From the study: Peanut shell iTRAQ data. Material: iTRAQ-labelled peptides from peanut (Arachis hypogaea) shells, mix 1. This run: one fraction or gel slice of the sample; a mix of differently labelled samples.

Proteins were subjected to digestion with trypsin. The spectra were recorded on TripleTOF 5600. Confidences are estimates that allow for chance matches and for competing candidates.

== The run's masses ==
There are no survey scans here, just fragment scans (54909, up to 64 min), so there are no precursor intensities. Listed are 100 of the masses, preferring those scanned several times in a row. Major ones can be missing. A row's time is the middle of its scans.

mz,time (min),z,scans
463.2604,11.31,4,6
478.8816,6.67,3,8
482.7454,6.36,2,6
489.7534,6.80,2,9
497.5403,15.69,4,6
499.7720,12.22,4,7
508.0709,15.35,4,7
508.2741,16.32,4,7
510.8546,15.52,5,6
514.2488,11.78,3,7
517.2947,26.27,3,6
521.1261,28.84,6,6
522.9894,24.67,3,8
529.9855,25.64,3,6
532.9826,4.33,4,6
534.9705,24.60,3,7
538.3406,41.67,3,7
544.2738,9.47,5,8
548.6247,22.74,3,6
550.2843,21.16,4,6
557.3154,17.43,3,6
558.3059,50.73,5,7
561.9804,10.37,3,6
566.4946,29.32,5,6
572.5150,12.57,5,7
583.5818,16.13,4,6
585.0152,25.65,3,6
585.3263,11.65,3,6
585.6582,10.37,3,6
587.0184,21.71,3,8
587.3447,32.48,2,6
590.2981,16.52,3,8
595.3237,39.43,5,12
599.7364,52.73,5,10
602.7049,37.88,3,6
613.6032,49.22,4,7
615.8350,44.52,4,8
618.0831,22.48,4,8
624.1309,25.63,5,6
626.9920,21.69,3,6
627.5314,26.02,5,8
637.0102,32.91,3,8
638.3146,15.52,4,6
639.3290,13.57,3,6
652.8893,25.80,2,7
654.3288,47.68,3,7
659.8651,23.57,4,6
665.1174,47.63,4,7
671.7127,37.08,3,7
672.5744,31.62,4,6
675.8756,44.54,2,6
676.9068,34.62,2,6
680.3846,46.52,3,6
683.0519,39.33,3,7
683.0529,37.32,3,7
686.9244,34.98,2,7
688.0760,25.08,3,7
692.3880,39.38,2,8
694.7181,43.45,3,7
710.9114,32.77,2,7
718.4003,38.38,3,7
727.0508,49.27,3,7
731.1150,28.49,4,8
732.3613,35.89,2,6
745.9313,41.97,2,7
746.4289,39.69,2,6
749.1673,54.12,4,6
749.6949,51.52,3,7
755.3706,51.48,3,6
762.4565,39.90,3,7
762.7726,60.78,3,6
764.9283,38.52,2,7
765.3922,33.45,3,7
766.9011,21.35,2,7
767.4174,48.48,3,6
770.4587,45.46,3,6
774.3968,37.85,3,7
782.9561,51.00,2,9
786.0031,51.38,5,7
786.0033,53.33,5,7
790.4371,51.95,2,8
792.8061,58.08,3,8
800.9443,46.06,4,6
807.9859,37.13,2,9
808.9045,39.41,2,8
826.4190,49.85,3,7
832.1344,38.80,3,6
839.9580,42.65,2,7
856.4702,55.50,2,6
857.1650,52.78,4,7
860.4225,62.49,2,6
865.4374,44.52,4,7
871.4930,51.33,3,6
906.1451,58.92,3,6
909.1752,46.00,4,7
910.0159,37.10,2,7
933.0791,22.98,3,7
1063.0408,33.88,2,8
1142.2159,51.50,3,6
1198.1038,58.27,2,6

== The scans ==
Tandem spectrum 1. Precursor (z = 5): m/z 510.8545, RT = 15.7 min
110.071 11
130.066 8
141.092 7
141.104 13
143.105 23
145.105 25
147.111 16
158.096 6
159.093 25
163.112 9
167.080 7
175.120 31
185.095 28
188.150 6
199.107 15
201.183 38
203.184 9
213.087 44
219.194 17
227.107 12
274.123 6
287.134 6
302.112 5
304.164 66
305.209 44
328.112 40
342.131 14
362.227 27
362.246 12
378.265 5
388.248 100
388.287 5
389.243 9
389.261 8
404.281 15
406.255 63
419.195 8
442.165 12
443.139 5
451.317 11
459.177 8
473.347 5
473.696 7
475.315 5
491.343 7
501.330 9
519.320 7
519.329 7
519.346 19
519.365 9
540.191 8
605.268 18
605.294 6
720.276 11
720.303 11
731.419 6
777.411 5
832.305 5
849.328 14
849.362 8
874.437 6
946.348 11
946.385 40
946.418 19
Best match: [+304.2054]-TIPDPDDNK[+304.2054]PEDWDER (prob. 99%)
Explained peaks:
m/z 159.09: imm. W
m/z 175.12: y1
m/z 287.13: y2-NH3
m/z 304.16: y2
m/z 328.11: internal-DPD
m/z 342.13: internal-PED
m/z 378.27: a1
m/z 406.26: b1
m/z 419.20: y3
m/z 443.14: internal-DPDD
m/z 473.70: y7 2+
m/z 491.34: a2
m/z 501.33: b2-H2O
m/z 519.35: b2
m/z 540.19: internal-PDPDD
m/z 605.27: y4
m/z 720.30: y5
m/z 731.42: b4
m/z 777.41: internal-DDNK[+304.2054]
m/z 832.31: y6-NH3
m/z 849.33: y6
m/z 946.39: y7

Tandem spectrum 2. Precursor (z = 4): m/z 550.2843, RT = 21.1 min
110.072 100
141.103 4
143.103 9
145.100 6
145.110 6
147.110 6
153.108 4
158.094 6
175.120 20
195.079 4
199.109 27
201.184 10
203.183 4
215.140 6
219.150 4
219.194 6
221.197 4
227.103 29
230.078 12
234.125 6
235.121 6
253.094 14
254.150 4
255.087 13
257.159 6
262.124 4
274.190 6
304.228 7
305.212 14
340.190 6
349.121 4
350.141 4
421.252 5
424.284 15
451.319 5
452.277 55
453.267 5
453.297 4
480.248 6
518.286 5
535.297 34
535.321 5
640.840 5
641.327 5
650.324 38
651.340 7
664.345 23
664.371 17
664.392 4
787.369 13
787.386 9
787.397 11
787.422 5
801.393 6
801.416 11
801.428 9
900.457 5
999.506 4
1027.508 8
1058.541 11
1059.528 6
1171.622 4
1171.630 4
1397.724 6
Best match: [+304.2054]-FPDHPEIGTLHDNFVR (prob. 99%)
Explained peaks:
m/z 110.07: imm. H
m/z 158.09: y1-NH3
m/z 175.12: y1
m/z 199.11: internal-PE-CO
m/z 215.14: internal-TL
m/z 227.10: internal-PE
m/z 230.08: internal-DN
m/z 235.12: internal-HP
m/z 253.09: internal-DH
m/z 257.16: y2-NH3
m/z 274.19: y2
m/z 305.21: whole tag
m/z 421.25: y3
m/z 424.28: a1
m/z 452.28: b1
m/z 535.30: y4
m/z 640.84: b9-H2O 2+
m/z 650.32: y5
m/z 664.37: b3
m/z 787.39: y6
m/z 801.42: b4
m/z 900.46: y7
m/z 1027.51: b6
m/z 1058.54: y9
m/z 1171.62: y10
m/z 1397.72: y12

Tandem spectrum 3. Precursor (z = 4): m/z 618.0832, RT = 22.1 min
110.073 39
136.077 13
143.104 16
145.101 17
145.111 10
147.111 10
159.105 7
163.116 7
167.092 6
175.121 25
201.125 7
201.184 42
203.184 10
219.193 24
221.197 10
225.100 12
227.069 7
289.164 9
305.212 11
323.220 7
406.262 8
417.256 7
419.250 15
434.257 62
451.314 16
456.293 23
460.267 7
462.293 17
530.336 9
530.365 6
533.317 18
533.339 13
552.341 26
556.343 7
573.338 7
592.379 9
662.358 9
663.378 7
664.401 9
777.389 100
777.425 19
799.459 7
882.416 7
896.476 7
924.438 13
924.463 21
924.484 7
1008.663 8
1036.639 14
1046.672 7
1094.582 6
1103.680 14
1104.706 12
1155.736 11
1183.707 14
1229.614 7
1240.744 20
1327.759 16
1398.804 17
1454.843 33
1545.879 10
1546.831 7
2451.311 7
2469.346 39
Best match: [+304.2054]-EVEDFFASHGGTK[+304.2054]PIAR (prob. 99%)
Explained peaks:
m/z 110.07: imm. H
m/z 175.12: y1
m/z 225.10: internal-SH
m/z 305.21: whole tag
m/z 406.26: a1
m/z 434.26: b1
m/z 456.29: y4
m/z 533.32: b2
m/z 552.34: y8 2+
m/z 662.36: b3
m/z 664.40: y10 2+
m/z 777.39: b4
m/z 924.46: b5
m/z 1046.67: y7
m/z 1103.68: y8
m/z 1229.61: b8
m/z 1240.74: y9
m/z 1327.76: y10
m/z 1398.80: y11
m/z 1545.88: y12
m/z 2469.35: p

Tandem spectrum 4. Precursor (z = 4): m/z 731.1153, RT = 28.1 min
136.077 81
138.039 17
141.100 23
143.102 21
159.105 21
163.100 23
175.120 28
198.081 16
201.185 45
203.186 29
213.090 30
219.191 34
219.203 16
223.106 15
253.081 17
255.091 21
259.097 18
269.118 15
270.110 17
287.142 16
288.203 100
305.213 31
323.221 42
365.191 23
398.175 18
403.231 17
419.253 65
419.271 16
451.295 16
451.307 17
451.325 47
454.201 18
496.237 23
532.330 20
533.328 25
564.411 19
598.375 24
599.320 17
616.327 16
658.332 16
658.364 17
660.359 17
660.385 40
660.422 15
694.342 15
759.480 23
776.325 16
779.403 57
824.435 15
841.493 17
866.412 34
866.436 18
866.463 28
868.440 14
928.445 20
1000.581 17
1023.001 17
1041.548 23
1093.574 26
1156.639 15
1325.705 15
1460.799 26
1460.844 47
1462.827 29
Best match: [+304.2054]-NLQVTASYPDGQSYQVSYNVDLR (prob. 90%)
Explained peaks:
m/z 136.08: imm. Y
m/z 175.12: y1
m/z 270.11: internal-PDG
m/z 288.20: y2
m/z 305.21: whole tag
m/z 403.23: y3
m/z 419.25: b1
m/z 532.33: b2
m/z 599.32: y5-NH3
m/z 660.39: b3
m/z 759.48: b4
m/z 779.40: y6
m/z 866.44: y7
m/z 1000.58: b7-H2O
m/z 1093.57: y9

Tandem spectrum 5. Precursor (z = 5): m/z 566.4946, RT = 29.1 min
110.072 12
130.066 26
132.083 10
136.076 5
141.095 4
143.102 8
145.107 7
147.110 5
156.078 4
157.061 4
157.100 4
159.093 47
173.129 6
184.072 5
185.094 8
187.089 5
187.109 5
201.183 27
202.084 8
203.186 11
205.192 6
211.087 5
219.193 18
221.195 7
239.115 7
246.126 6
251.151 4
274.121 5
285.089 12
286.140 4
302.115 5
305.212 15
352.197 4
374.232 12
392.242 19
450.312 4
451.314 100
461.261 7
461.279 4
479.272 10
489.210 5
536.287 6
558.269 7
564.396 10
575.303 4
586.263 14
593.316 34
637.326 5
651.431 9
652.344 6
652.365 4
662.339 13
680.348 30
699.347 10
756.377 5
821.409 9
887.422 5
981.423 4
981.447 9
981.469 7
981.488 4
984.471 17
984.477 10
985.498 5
Best match: [+304.2054]-SSNSWDPSYTHIGIDVNSIK[+304.2054] (prob. 90%)
Explained peaks:
m/z 110.07: imm. H
m/z 136.08: imm. Y
m/z 159.09: imm. W
m/z 251.15: internal-HI
m/z 305.21: whole tag
m/z 352.20: internal-THI
m/z 374.23: y4-H2O 2+
m/z 392.24: b1
m/z 451.31: y1
m/z 461.26: b2-H2O
m/z 479.27: b2
m/z 564.40: y2
m/z 575.30: b3-H2O
m/z 593.32: b3
m/z 651.43: y3
m/z 662.34: b4-H2O
m/z 680.35: b4
m/z 981.45: b6

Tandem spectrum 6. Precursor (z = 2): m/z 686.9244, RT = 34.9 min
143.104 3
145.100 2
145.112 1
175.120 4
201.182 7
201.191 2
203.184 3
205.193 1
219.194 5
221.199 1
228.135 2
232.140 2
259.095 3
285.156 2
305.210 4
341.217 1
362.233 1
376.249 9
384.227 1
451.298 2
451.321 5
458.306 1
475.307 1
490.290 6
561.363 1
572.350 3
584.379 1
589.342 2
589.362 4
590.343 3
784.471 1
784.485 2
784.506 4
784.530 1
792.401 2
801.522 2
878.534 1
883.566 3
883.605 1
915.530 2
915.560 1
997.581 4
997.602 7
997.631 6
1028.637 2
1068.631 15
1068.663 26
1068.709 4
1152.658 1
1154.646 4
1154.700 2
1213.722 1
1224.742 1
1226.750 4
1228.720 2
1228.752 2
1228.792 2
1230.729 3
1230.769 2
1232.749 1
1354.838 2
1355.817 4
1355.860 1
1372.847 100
Best match: [+304.2054]-ANVVINLIGR (prob. 99%)
Explained peaks:
m/z 175.12: y1
m/z 232.14: y2
m/z 305.21: whole tag
m/z 376.25: b1
m/z 458.31: y4
m/z 490.29: b2
m/z 561.36: a3
m/z 572.35: y5
m/z 589.36: b3
m/z 784.49: b5-NH3
m/z 784.51: y7
m/z 801.52: b5
m/z 883.57: y8
m/z 915.56: b6
m/z 997.60: y9
m/z 1028.64: b7
m/z 1372.85: p

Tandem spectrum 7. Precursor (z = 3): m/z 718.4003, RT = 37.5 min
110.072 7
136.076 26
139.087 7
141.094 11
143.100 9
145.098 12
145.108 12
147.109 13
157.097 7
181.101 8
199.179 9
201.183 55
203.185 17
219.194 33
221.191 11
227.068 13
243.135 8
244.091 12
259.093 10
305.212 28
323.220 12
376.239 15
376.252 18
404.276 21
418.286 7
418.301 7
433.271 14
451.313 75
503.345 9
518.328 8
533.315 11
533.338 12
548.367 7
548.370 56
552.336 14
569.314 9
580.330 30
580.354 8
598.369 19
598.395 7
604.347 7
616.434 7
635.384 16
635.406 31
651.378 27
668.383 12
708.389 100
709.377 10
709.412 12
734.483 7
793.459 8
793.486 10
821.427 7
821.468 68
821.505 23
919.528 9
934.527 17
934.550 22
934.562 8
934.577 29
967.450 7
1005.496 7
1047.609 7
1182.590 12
Best match: [+304.2054]-AGFAGILLEDQVSPK[+304.2054] (prob. 90%)
Explained peaks:
m/z 305.21: whole tag
m/z 376.25: b1
m/z 433.27: b2
m/z 451.31: y1
m/z 548.37: y2
m/z 552.34: a3
m/z 580.33: b3
m/z 635.41: y3
m/z 651.38: b4
m/z 708.39: b5
m/z 734.48: y4
m/z 793.49: a6
m/z 821.47: b6
m/z 934.56: b7

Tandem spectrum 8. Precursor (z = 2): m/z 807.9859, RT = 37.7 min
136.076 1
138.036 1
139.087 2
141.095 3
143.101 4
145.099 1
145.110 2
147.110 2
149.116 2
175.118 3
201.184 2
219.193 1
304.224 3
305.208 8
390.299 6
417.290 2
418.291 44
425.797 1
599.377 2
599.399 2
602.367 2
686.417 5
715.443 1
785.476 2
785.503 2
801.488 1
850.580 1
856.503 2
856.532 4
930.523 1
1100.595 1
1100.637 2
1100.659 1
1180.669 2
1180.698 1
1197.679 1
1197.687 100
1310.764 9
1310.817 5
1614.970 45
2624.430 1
Best match: [+304.2054]-IPGLNTLGVSLAR (prob. 99%)
Explained peaks:
m/z 175.12: y1
m/z 390.30: a1
m/z 418.29: b1
m/z 602.37: y6
m/z 715.44: y7
m/z 930.52: y9
m/z 1100.64: y11
m/z 1180.67: y12-NH3
m/z 1197.69: y12
m/z 1614.97: p

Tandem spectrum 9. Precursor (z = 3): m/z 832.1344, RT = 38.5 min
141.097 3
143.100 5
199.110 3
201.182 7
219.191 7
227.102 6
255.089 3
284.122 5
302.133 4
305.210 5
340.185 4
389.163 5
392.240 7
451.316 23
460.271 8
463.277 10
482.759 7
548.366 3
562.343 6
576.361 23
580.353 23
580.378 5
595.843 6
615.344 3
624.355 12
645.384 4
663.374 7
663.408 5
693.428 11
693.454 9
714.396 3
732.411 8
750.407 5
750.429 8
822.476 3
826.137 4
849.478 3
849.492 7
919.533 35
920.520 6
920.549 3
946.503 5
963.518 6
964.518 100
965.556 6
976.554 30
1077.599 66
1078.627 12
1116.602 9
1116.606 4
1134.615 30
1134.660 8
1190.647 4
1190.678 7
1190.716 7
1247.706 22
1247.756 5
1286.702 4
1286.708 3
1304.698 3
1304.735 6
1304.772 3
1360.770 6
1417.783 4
Best match: [+304.2054]-SALSSVDIIGLGTGPELEK[+304.2054] (prob. 99%)
Explained peaks:
m/z 227.10: internal-PE
m/z 284.12: internal-GPE
m/z 302.13: internal-SVD
m/z 305.21: whole tag
m/z 340.19: internal-PEL
m/z 389.16: internal-SSVD
m/z 392.24: b1
m/z 451.32: y1
m/z 460.27: y5 2+
m/z 463.28: b2
m/z 548.37: a3
m/z 562.34: y2-H2O
m/z 576.36: b3
m/z 580.35: y2
m/z 615.34: y9-H2O 2+
m/z 624.36: y9 2+
m/z 645.38: b4-H2O
m/z 693.43: y3
m/z 732.41: b5-H2O
m/z 750.43: b5
m/z 822.48: y4
m/z 826.14: p-H2O 3+
m/z 849.49: b6
m/z 919.53: y5
m/z 946.50: b7-H2O
m/z 964.52: b7
m/z 976.55: y6
m/z 1077.60: b8
m/z 1116.61: y8-H2O
m/z 1134.62: y8
m/z 1190.68: b9
m/z 1247.71: b10
m/z 1286.71: y10-H2O
m/z 1304.74: y10
m/z 1360.77: b11

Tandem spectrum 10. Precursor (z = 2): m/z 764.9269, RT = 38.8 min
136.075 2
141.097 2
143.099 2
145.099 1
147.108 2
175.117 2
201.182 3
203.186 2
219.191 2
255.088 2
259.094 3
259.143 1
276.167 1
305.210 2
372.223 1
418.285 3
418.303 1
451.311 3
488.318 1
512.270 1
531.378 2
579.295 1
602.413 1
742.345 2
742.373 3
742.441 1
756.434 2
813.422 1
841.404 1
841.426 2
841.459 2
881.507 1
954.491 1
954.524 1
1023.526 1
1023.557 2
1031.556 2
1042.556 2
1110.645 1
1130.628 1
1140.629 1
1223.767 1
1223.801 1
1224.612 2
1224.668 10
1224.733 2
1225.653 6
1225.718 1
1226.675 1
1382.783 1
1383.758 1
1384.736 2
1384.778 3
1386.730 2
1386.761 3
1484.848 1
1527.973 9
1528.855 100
Best match: [+304.2054]-Q[-17.0265]YYVLSVLTR (prob. 40%) / another sequence or form (prob. 60%)
Explained peaks:
m/z 136.08: imm. Y
m/z 175.12: y1
m/z 259.14: y2-NH3
m/z 276.17: y2
m/z 372.22: y3-NH3
m/z 488.32: y4
m/z 742.37: b3
m/z 756.43: p-NH3 2+
m/z 841.43: b4
m/z 954.52: b5
m/z 1023.56: b6-H2O
m/z 1140.63: b7

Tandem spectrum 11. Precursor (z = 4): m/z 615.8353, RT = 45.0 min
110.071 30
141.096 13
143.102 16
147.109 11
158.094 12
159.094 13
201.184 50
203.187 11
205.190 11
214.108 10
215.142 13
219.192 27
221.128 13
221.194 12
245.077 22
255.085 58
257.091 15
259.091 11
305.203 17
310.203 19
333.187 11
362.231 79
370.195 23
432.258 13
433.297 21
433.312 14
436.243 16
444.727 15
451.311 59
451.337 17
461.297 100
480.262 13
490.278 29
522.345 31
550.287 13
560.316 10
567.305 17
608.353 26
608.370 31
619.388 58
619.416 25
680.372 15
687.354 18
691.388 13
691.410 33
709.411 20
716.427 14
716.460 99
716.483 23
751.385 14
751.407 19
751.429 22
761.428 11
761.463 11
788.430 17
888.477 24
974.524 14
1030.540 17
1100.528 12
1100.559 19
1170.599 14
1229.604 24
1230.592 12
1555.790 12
Best match: [+304.2054]-GVFTFEDEITSTLPPAK[+304.2054] (prob. 99%)
Explained peaks:
m/z 310.20: y3 2+
m/z 362.23: b1
m/z 433.31: a2
m/z 451.31: y1
m/z 461.30: b2
m/z 522.35: y2
m/z 608.37: b3
m/z 619.42: y3
m/z 691.41: b4-H2O
m/z 709.41: b4
m/z 716.46: y4
m/z 1100.56: b7
m/z 1229.60: b8

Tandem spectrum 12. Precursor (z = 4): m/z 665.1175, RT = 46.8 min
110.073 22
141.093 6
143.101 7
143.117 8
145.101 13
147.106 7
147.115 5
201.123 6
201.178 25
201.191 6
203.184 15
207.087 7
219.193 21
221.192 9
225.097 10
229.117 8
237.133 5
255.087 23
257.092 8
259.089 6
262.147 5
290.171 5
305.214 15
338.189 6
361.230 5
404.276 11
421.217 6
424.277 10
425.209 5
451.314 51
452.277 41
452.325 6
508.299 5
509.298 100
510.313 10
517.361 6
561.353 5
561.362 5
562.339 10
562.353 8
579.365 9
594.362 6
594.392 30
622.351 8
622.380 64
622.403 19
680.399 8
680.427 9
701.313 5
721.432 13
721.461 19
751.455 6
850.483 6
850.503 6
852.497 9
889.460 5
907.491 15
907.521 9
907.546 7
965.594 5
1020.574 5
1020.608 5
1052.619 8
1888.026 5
Best match: [+304.2054]-FGIVEGLM[+15.9949]TTVHSITATQK[+304.2054] (prob. 98%)
Explained peaks:
m/z 110.07: imm. H
m/z 201.12: internal-TV
m/z 207.09: internal-HS-H2O
m/z 225.10: internal-HS
m/z 229.12: internal-VE
m/z 237.13: internal-VH
m/z 424.28: a1
m/z 425.21: internal-TVHS
m/z 451.31: y1
m/z 452.28: b1
m/z 509.30: b2
m/z 561.36: y2-H2O
m/z 562.35: y2-NH3
m/z 579.37: y2
m/z 594.39: a3
m/z 622.38: b3
m/z 680.43: y3
m/z 721.46: b4
m/z 751.46: y4
m/z 850.50: b5
m/z 852.50: y5
m/z 907.52: b6
m/z 965.59: y6
m/z 1020.61: b7
m/z 1052.62: y7

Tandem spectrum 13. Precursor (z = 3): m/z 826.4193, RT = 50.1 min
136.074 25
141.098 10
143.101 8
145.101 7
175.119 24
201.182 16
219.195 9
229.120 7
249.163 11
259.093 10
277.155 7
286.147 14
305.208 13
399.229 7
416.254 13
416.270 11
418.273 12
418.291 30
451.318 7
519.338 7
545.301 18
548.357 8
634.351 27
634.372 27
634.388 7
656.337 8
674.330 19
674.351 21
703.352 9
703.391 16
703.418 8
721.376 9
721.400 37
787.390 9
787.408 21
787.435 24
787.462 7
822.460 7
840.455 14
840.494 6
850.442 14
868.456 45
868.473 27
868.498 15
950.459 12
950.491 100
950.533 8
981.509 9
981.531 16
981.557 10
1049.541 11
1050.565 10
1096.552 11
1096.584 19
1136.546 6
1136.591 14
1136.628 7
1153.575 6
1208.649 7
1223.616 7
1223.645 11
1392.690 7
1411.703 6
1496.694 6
Best match: [+304.2054]-LTDSFLDGTSSVYLEELQR (prob. 99%)
Explained peaks:
m/z 136.07: imm. Y
m/z 175.12: y1
m/z 229.12: internal-LD
m/z 259.09: internal-EE
m/z 277.16: internal-YL
m/z 286.15: y2-NH3
m/z 399.23: y3-NH3
m/z 416.25: y3
m/z 418.29: b1
m/z 519.34: b2
m/z 545.30: y4
m/z 634.37: b3
m/z 656.34: y5-H2O
m/z 674.35: y5
m/z 703.39: b4-H2O
m/z 721.40: b4
m/z 787.44: y6
m/z 868.47: b5
m/z 950.49: y7
m/z 981.56: b6
m/z 1096.58: b7
m/z 1136.59: y9
m/z 1223.62: y10
m/z 1496.69: y13

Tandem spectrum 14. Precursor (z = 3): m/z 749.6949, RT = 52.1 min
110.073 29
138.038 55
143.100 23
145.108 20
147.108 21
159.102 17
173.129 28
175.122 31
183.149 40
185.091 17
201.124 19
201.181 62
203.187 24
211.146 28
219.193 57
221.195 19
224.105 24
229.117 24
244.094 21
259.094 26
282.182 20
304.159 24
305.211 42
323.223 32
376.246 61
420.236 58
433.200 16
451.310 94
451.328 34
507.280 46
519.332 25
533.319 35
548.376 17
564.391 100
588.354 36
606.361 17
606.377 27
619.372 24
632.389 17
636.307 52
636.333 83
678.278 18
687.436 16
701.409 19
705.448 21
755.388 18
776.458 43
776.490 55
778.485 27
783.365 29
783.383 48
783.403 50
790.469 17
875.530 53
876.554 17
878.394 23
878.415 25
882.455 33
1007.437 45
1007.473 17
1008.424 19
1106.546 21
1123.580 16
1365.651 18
Best match: [+304.2054]-AMEFVGTTVESLNMEER (prob. 99%)
Explained peaks:
m/z 304.16: y2
m/z 305.21: whole tag
m/z 376.25: b1
m/z 433.20: y3
m/z 507.28: b2
m/z 636.33: b3
m/z 678.28: y5
m/z 783.40: b4
m/z 878.39: y7
m/z 882.46: b5
m/z 1007.44: y8
m/z 1123.58: b8-H2O
m/z 1365.65: y12

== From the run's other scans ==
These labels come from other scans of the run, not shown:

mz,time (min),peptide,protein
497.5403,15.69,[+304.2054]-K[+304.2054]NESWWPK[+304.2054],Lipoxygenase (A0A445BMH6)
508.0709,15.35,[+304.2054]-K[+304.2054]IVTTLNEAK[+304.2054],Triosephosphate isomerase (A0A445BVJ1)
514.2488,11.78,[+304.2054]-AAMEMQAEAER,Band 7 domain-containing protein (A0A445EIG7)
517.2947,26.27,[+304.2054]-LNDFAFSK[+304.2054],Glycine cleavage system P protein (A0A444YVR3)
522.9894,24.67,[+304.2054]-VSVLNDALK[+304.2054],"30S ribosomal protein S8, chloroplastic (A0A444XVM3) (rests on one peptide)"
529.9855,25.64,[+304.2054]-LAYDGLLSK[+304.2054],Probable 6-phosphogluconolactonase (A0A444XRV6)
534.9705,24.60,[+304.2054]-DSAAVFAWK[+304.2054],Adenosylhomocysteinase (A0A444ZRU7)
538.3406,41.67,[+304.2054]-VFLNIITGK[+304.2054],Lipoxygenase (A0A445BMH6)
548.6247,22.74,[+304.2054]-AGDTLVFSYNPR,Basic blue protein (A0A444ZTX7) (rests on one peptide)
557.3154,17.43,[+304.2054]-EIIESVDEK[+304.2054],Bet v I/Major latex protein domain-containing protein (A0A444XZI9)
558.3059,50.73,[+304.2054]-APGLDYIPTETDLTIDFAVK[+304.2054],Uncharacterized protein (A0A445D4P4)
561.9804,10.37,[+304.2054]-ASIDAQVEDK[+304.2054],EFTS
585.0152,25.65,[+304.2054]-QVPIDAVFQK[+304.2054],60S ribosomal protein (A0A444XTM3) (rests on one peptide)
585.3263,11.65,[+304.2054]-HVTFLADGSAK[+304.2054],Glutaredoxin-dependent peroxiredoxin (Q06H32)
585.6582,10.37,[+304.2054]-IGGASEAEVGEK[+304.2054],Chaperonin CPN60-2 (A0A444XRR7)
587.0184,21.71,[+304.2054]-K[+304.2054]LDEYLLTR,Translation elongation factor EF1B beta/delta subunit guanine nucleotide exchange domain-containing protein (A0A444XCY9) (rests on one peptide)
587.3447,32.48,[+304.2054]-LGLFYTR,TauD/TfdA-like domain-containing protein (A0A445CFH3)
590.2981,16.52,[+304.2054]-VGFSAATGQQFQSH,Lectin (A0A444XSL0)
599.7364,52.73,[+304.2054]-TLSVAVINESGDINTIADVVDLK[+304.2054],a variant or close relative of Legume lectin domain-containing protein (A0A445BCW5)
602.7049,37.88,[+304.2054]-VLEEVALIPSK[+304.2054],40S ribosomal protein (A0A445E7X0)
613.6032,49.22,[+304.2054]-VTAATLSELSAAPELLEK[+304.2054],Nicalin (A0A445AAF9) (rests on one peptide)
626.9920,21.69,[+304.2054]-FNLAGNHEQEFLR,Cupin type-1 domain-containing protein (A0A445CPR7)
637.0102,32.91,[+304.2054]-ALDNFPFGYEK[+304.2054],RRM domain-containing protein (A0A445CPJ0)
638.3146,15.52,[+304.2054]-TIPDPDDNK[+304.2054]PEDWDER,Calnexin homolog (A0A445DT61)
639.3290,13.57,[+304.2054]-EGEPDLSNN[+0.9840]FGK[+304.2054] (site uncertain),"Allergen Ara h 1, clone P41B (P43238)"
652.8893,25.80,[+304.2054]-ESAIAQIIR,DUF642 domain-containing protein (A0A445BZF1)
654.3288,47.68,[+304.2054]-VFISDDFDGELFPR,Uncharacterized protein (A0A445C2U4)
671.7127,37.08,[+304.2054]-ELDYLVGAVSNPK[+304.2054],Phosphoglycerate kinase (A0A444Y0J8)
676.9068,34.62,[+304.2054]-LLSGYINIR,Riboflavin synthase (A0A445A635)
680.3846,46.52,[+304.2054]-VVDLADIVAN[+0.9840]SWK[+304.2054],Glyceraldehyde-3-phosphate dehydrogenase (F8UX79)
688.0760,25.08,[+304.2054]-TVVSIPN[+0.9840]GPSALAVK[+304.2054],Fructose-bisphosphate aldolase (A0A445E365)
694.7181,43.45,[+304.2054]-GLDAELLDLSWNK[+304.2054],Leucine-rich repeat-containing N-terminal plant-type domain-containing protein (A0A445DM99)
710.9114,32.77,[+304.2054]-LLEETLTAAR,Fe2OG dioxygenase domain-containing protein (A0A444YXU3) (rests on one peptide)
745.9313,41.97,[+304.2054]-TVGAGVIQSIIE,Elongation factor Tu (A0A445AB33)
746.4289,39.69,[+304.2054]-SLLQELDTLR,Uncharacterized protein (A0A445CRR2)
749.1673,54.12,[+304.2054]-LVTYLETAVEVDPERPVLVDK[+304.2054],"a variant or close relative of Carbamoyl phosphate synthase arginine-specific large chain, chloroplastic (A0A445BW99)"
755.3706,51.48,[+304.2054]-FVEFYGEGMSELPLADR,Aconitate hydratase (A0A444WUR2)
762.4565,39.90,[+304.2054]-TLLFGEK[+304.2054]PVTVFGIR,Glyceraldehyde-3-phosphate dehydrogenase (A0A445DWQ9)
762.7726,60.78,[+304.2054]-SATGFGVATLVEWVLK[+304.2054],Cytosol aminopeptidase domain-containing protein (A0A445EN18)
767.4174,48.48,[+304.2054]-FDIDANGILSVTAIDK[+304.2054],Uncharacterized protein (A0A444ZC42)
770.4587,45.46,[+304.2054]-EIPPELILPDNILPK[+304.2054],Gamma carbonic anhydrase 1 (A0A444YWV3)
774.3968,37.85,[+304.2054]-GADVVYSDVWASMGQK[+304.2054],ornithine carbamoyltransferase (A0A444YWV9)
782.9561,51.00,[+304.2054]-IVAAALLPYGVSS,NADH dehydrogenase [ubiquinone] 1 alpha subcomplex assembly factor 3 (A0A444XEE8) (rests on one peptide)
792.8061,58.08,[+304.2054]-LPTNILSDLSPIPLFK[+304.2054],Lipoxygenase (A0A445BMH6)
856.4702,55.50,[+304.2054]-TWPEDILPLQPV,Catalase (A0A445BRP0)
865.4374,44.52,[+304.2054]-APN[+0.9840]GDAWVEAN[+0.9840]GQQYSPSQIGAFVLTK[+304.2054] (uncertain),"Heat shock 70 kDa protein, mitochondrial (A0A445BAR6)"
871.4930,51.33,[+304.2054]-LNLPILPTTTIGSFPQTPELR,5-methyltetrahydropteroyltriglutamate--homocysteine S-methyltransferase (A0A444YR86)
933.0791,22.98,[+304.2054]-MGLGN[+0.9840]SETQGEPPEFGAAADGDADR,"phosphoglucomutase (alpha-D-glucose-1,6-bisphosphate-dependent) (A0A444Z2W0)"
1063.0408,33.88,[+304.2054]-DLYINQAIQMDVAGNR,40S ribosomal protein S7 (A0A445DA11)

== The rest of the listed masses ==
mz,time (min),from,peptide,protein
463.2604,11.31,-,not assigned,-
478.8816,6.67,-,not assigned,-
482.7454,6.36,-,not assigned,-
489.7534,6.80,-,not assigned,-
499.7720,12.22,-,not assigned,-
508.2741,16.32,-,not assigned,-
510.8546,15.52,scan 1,[+304.2054]-TIPDPDDNK[+304.2054]PEDWDER,Calnexin homolog (A0A445DT61)
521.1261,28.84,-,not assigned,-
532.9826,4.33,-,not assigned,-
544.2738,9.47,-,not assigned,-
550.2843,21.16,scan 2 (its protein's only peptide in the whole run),[+304.2054]-FPDHPEIGTLHDNFVR,Long-chain-fatty-acid--CoA ligase (A0A444Z7I1) (rests on one peptide)
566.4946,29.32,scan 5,[+304.2054]-SSNSWDPSYTHIGIDVNSIK[+304.2054],a variant or close relative of Lectin (A0A444XSL0)
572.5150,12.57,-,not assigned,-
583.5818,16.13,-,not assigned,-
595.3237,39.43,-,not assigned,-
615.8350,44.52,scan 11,[+304.2054]-GVFTFEDEITSTLPPAK[+304.2054],a variant or close relative of Bet v I/Major latex protein domain-containing protein (A0A445AWT1)
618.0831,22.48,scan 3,[+304.2054]-EVEDFFASHGGTK[+304.2054]PIAR,Aminopeptidase (A0A445C8Y0)
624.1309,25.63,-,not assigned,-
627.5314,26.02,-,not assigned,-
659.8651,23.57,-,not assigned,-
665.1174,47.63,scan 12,[+304.2054]-FGIVEGLM[+15.9949]TTVHSITATQK[+304.2054],Glyceraldehyde-3-phosphate dehydrogenase (A0A445DWQ9)
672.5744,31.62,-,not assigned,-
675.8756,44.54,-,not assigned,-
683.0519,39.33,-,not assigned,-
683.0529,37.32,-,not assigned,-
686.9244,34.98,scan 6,[+304.2054]-ANVVINLIGR,NAD-dependent epimerase/dehydratase domain-containing protein (A0A445AFH3)
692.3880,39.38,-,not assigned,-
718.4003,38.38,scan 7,[+304.2054]-AGFAGILLEDQVSPK[+304.2054],Uncharacterized protein (A0A445D9V5)
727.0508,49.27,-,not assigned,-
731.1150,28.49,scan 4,[+304.2054]-NLQVTASYPDGQSYQVSYNVDLR,Alpha-methyl-mannoside-specific lectin (Q70DJ5)
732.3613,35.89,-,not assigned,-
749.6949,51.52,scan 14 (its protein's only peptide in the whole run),[+304.2054]-AMEFVGTTVESLNMEER,Aconitase/3-isopropylmalate dehydratase large subunit alpha/beta/alpha domain-containing protein (A0A445C252) (rests on one peptide)
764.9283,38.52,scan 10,[+304.2054]-Q[-17.0265]YYVLSVLTR (only a guess),"23 kDa subunit of oxygen evolving system of photosystem II (A0A445C3V2), if the peptide is right"
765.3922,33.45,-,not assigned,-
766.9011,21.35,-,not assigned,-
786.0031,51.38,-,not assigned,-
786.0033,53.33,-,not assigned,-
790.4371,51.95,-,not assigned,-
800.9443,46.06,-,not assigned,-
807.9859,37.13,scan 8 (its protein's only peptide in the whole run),[+304.2054]-IPGLNTLGVSLAR,OxOxl (rests on one peptide)
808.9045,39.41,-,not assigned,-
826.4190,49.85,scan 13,[+304.2054]-LTDSFLDGTSSVYLEELQR,"2-oxoglutarate dehydrogenase, mitochondrial (A0A445DAD3)"
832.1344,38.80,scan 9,[+304.2054]-SALSSVDIIGLGTGPELEK[+304.2054],Cytosol aminopeptidase domain-containing protein (A0A445EN18)
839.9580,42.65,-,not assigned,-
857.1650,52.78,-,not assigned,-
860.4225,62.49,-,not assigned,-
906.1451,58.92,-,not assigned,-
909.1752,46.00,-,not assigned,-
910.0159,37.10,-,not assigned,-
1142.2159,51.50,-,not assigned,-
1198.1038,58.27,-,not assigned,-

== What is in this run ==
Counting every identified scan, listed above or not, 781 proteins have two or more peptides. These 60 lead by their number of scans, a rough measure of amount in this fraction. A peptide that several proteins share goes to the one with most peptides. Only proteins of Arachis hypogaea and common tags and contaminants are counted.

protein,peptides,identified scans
Alpha-methyl-mannoside-specific lectin (Q70DJ5),17,441
"Lectin (Ahy_B09g098987, A0A444XSL0)",16,287
"Legume lectin domain-containing protein (Ahy_A09g041435, A0A445BCW5)",7,165
"phosphopyruvate hydratase (Ahy_B06g082926, A0A444YP26)",9,160
"Legume lectin domain-containing protein (Ahy_A09g041438, A0A445BCR7)",5,148
"Cupin type-1 domain-containing protein (Ahy_A06g027766, A0A445CPR7)",31,136
"Lipoxygenase (DS421_19g647410, A0A6B9V5K7)",18,85
"Uncharacterized protein (Ahy_B05g075272, A0A444Z0X7)",4,79
"Lipoxygenase (Ahy_A09g045482, A0A445BMH6)",13,78
"Glutamine synthetase (Ahy_B05g075516, A0A444Z1D2)",9,76
"Glyceraldehyde-3-phosphate dehydrogenase (Ahy_A03g014022, A0A445DWQ9)",9,72
"Uncharacterized protein (Ahy_A05g023646, A0A445D4P4)",5,70
"40S ribosomal protein S3 (Ahy_A01g001693, A0A0A6ZDX8)",5,65
"5-methyltetrahydropteroyltriglutamate--homocysteine S-methyltransferase (Ahy_B06g084100, A0A444YR86)",13,62
"Luminal-binding protein (Ahy_B03g064609, A0A444ZZY1)",7,59
Glyceraldehyde-3-phosphate dehydrogenase (F8UX79),4,58
"Heat shock cognate 70 kDa protein (Ahy_B03g068396, A0A445A9Y6)",16,51
"Ara h 8 allergen isoform (Ahy_Scaffold6g108211, B0YIU5)",8,48
"Phosphoglycerate kinase (Ahy_B08g090732, A0A444Y0J8)",6,48
"Elongation factor 1-alpha (Ahy_A09g041498, A0A445BD10)",5,45
"ATP synthase subunit beta, plastid (Ahy_B02g059665, A0A445AGZ1)",14,43
"Uncharacterized protein (Ahy_B04g069270, A0A444ZC42)",7,43
"Triosephosphate isomerase (Ahy_B06g082725, A0A444YP41)",3,43
"Alpha-1,4 glucan phosphorylase (Ahy_B10g105641, A0A444X8G9)",12,42
"Uncharacterized protein (DS421_19g665770, A0A6B9VBK0)",5,39
"Isocitrate dehydrogenase [NADP] (Ahy_A07g032256, A0A444YCA5)",4,39
"60S acidic ribosomal protein (Ahy_B05g078484, A0A444Z788)",2,39
"Catalase (Ahy_A08g037744, A0A445BRP0)",9,38
"Leucine-rich repeat-containing N-terminal plant-type domain-containing protein (Ahy_A03g010486, A0A445DM99)",6,37
"Fructose-bisphosphate aldolase (Ahy_A07g032979, T2B9M0)",3,36
"Large ribosomal subunit protein uL6 alpha-beta domain-containing protein (Ahy_A04g020925, A0A445DIT9)",5,35
"Histidine kinase/HSP90-like ATPase domain-containing protein (Ahy_A07g031110, A0A445C2X2)",14,34
"E1 ubiquitin-activating enzyme (Ahy_A07g032472, A0A445C6Y4)",11,33
"ATP synthase subunit beta (Ahy_B09g099922, A0A444XW75)",6,32
"Ribulose bisphosphate carboxylase large chain (Ahy_B02g059664, A0A445AH34)",8,31
"Cytosol aminopeptidase domain-containing protein (Ahy_A01g001368, A0A445EN18)",5,30
"Malate dehydrogenase (Ahy_B03g066347, A0A445A3S6)",6,29
"phosphoglucomutase (alpha-D-glucose-1,6-bisphosphate-dependent) (Ahy_A05g022320, A0A444Z2W0)",6,28
"Allergen Ara h 1, clone P41B (P43238)",8,27
"Uncharacterized protein (Ahy_A04g017076, A0A445D9V9)",8,27
"Uncharacterized protein (Ahy_A04g017068, A0A445D9V5)",6,27
"aconitate hydratase (Ahy_A08g039624, A0A445BWT0)",6,26
"Chaperonin CPN60-2 (Ahy_B09g098392, A0A444XRR7)",6,25
"transketolase (Ahy_A02g005400, A0A445E6W9)",4,25
"Bowman-Birk type proteinase inhibitor B-II (DS421_19g657400, A0A6B9V9B1)",2,25
"fructokinase (Ahy_B08g094306, A0A444Y8R8)",8,24
Serine hydroxymethyltransferase (A0A0A6ZDR9),7,24
"S-(hydroxymethyl)glutathione dehydrogenase (Ahy_B06g081885, A0A444YMB1)",6,24
"ATP synthase subunit alpha (atp1, A0A8F2YUP9)",5,24
"Calnexin homolog (Ahy_A03g012339, A0A445DT61)",3,24
"Delta-1-pyrroline-5-carboxylate synthase (Ahy_A04g019607, A0A445DGC5)",8,23
"Protein SIEVE ELEMENT OCCLUSION B (Ahy_A09g043248, A0A445BHW9)",7,23
"Photosystem II D2 protein (DS421_19g655850, A0A6B9V8M8)",5,23
"60S acidic ribosomal protein P0 (Ahy_B07g087898, A0A444YD77)",4,23
"Legume lectin domain-containing protein (Ahy_A07g036498, A0A445CGD5)",3,23
Iso-Ara h3 (Q0GM57),5,22
"UTP--glucose-1-phosphate uridylyltransferase (Ahy_A03g011249, A0A445DQ58)",5,22
"Nucleosome assembly protein (Ahy_A01g001634, A0A445EPA3)",4,22
"Large ribosomal subunit protein uL18 C-terminal eukaryotes domain-containing protein (Ahy_B02g057460, A0A445ACF8)",4,22
"Cysteine synthase (Ahy_A03g011429, A0A445DQT8)",4,21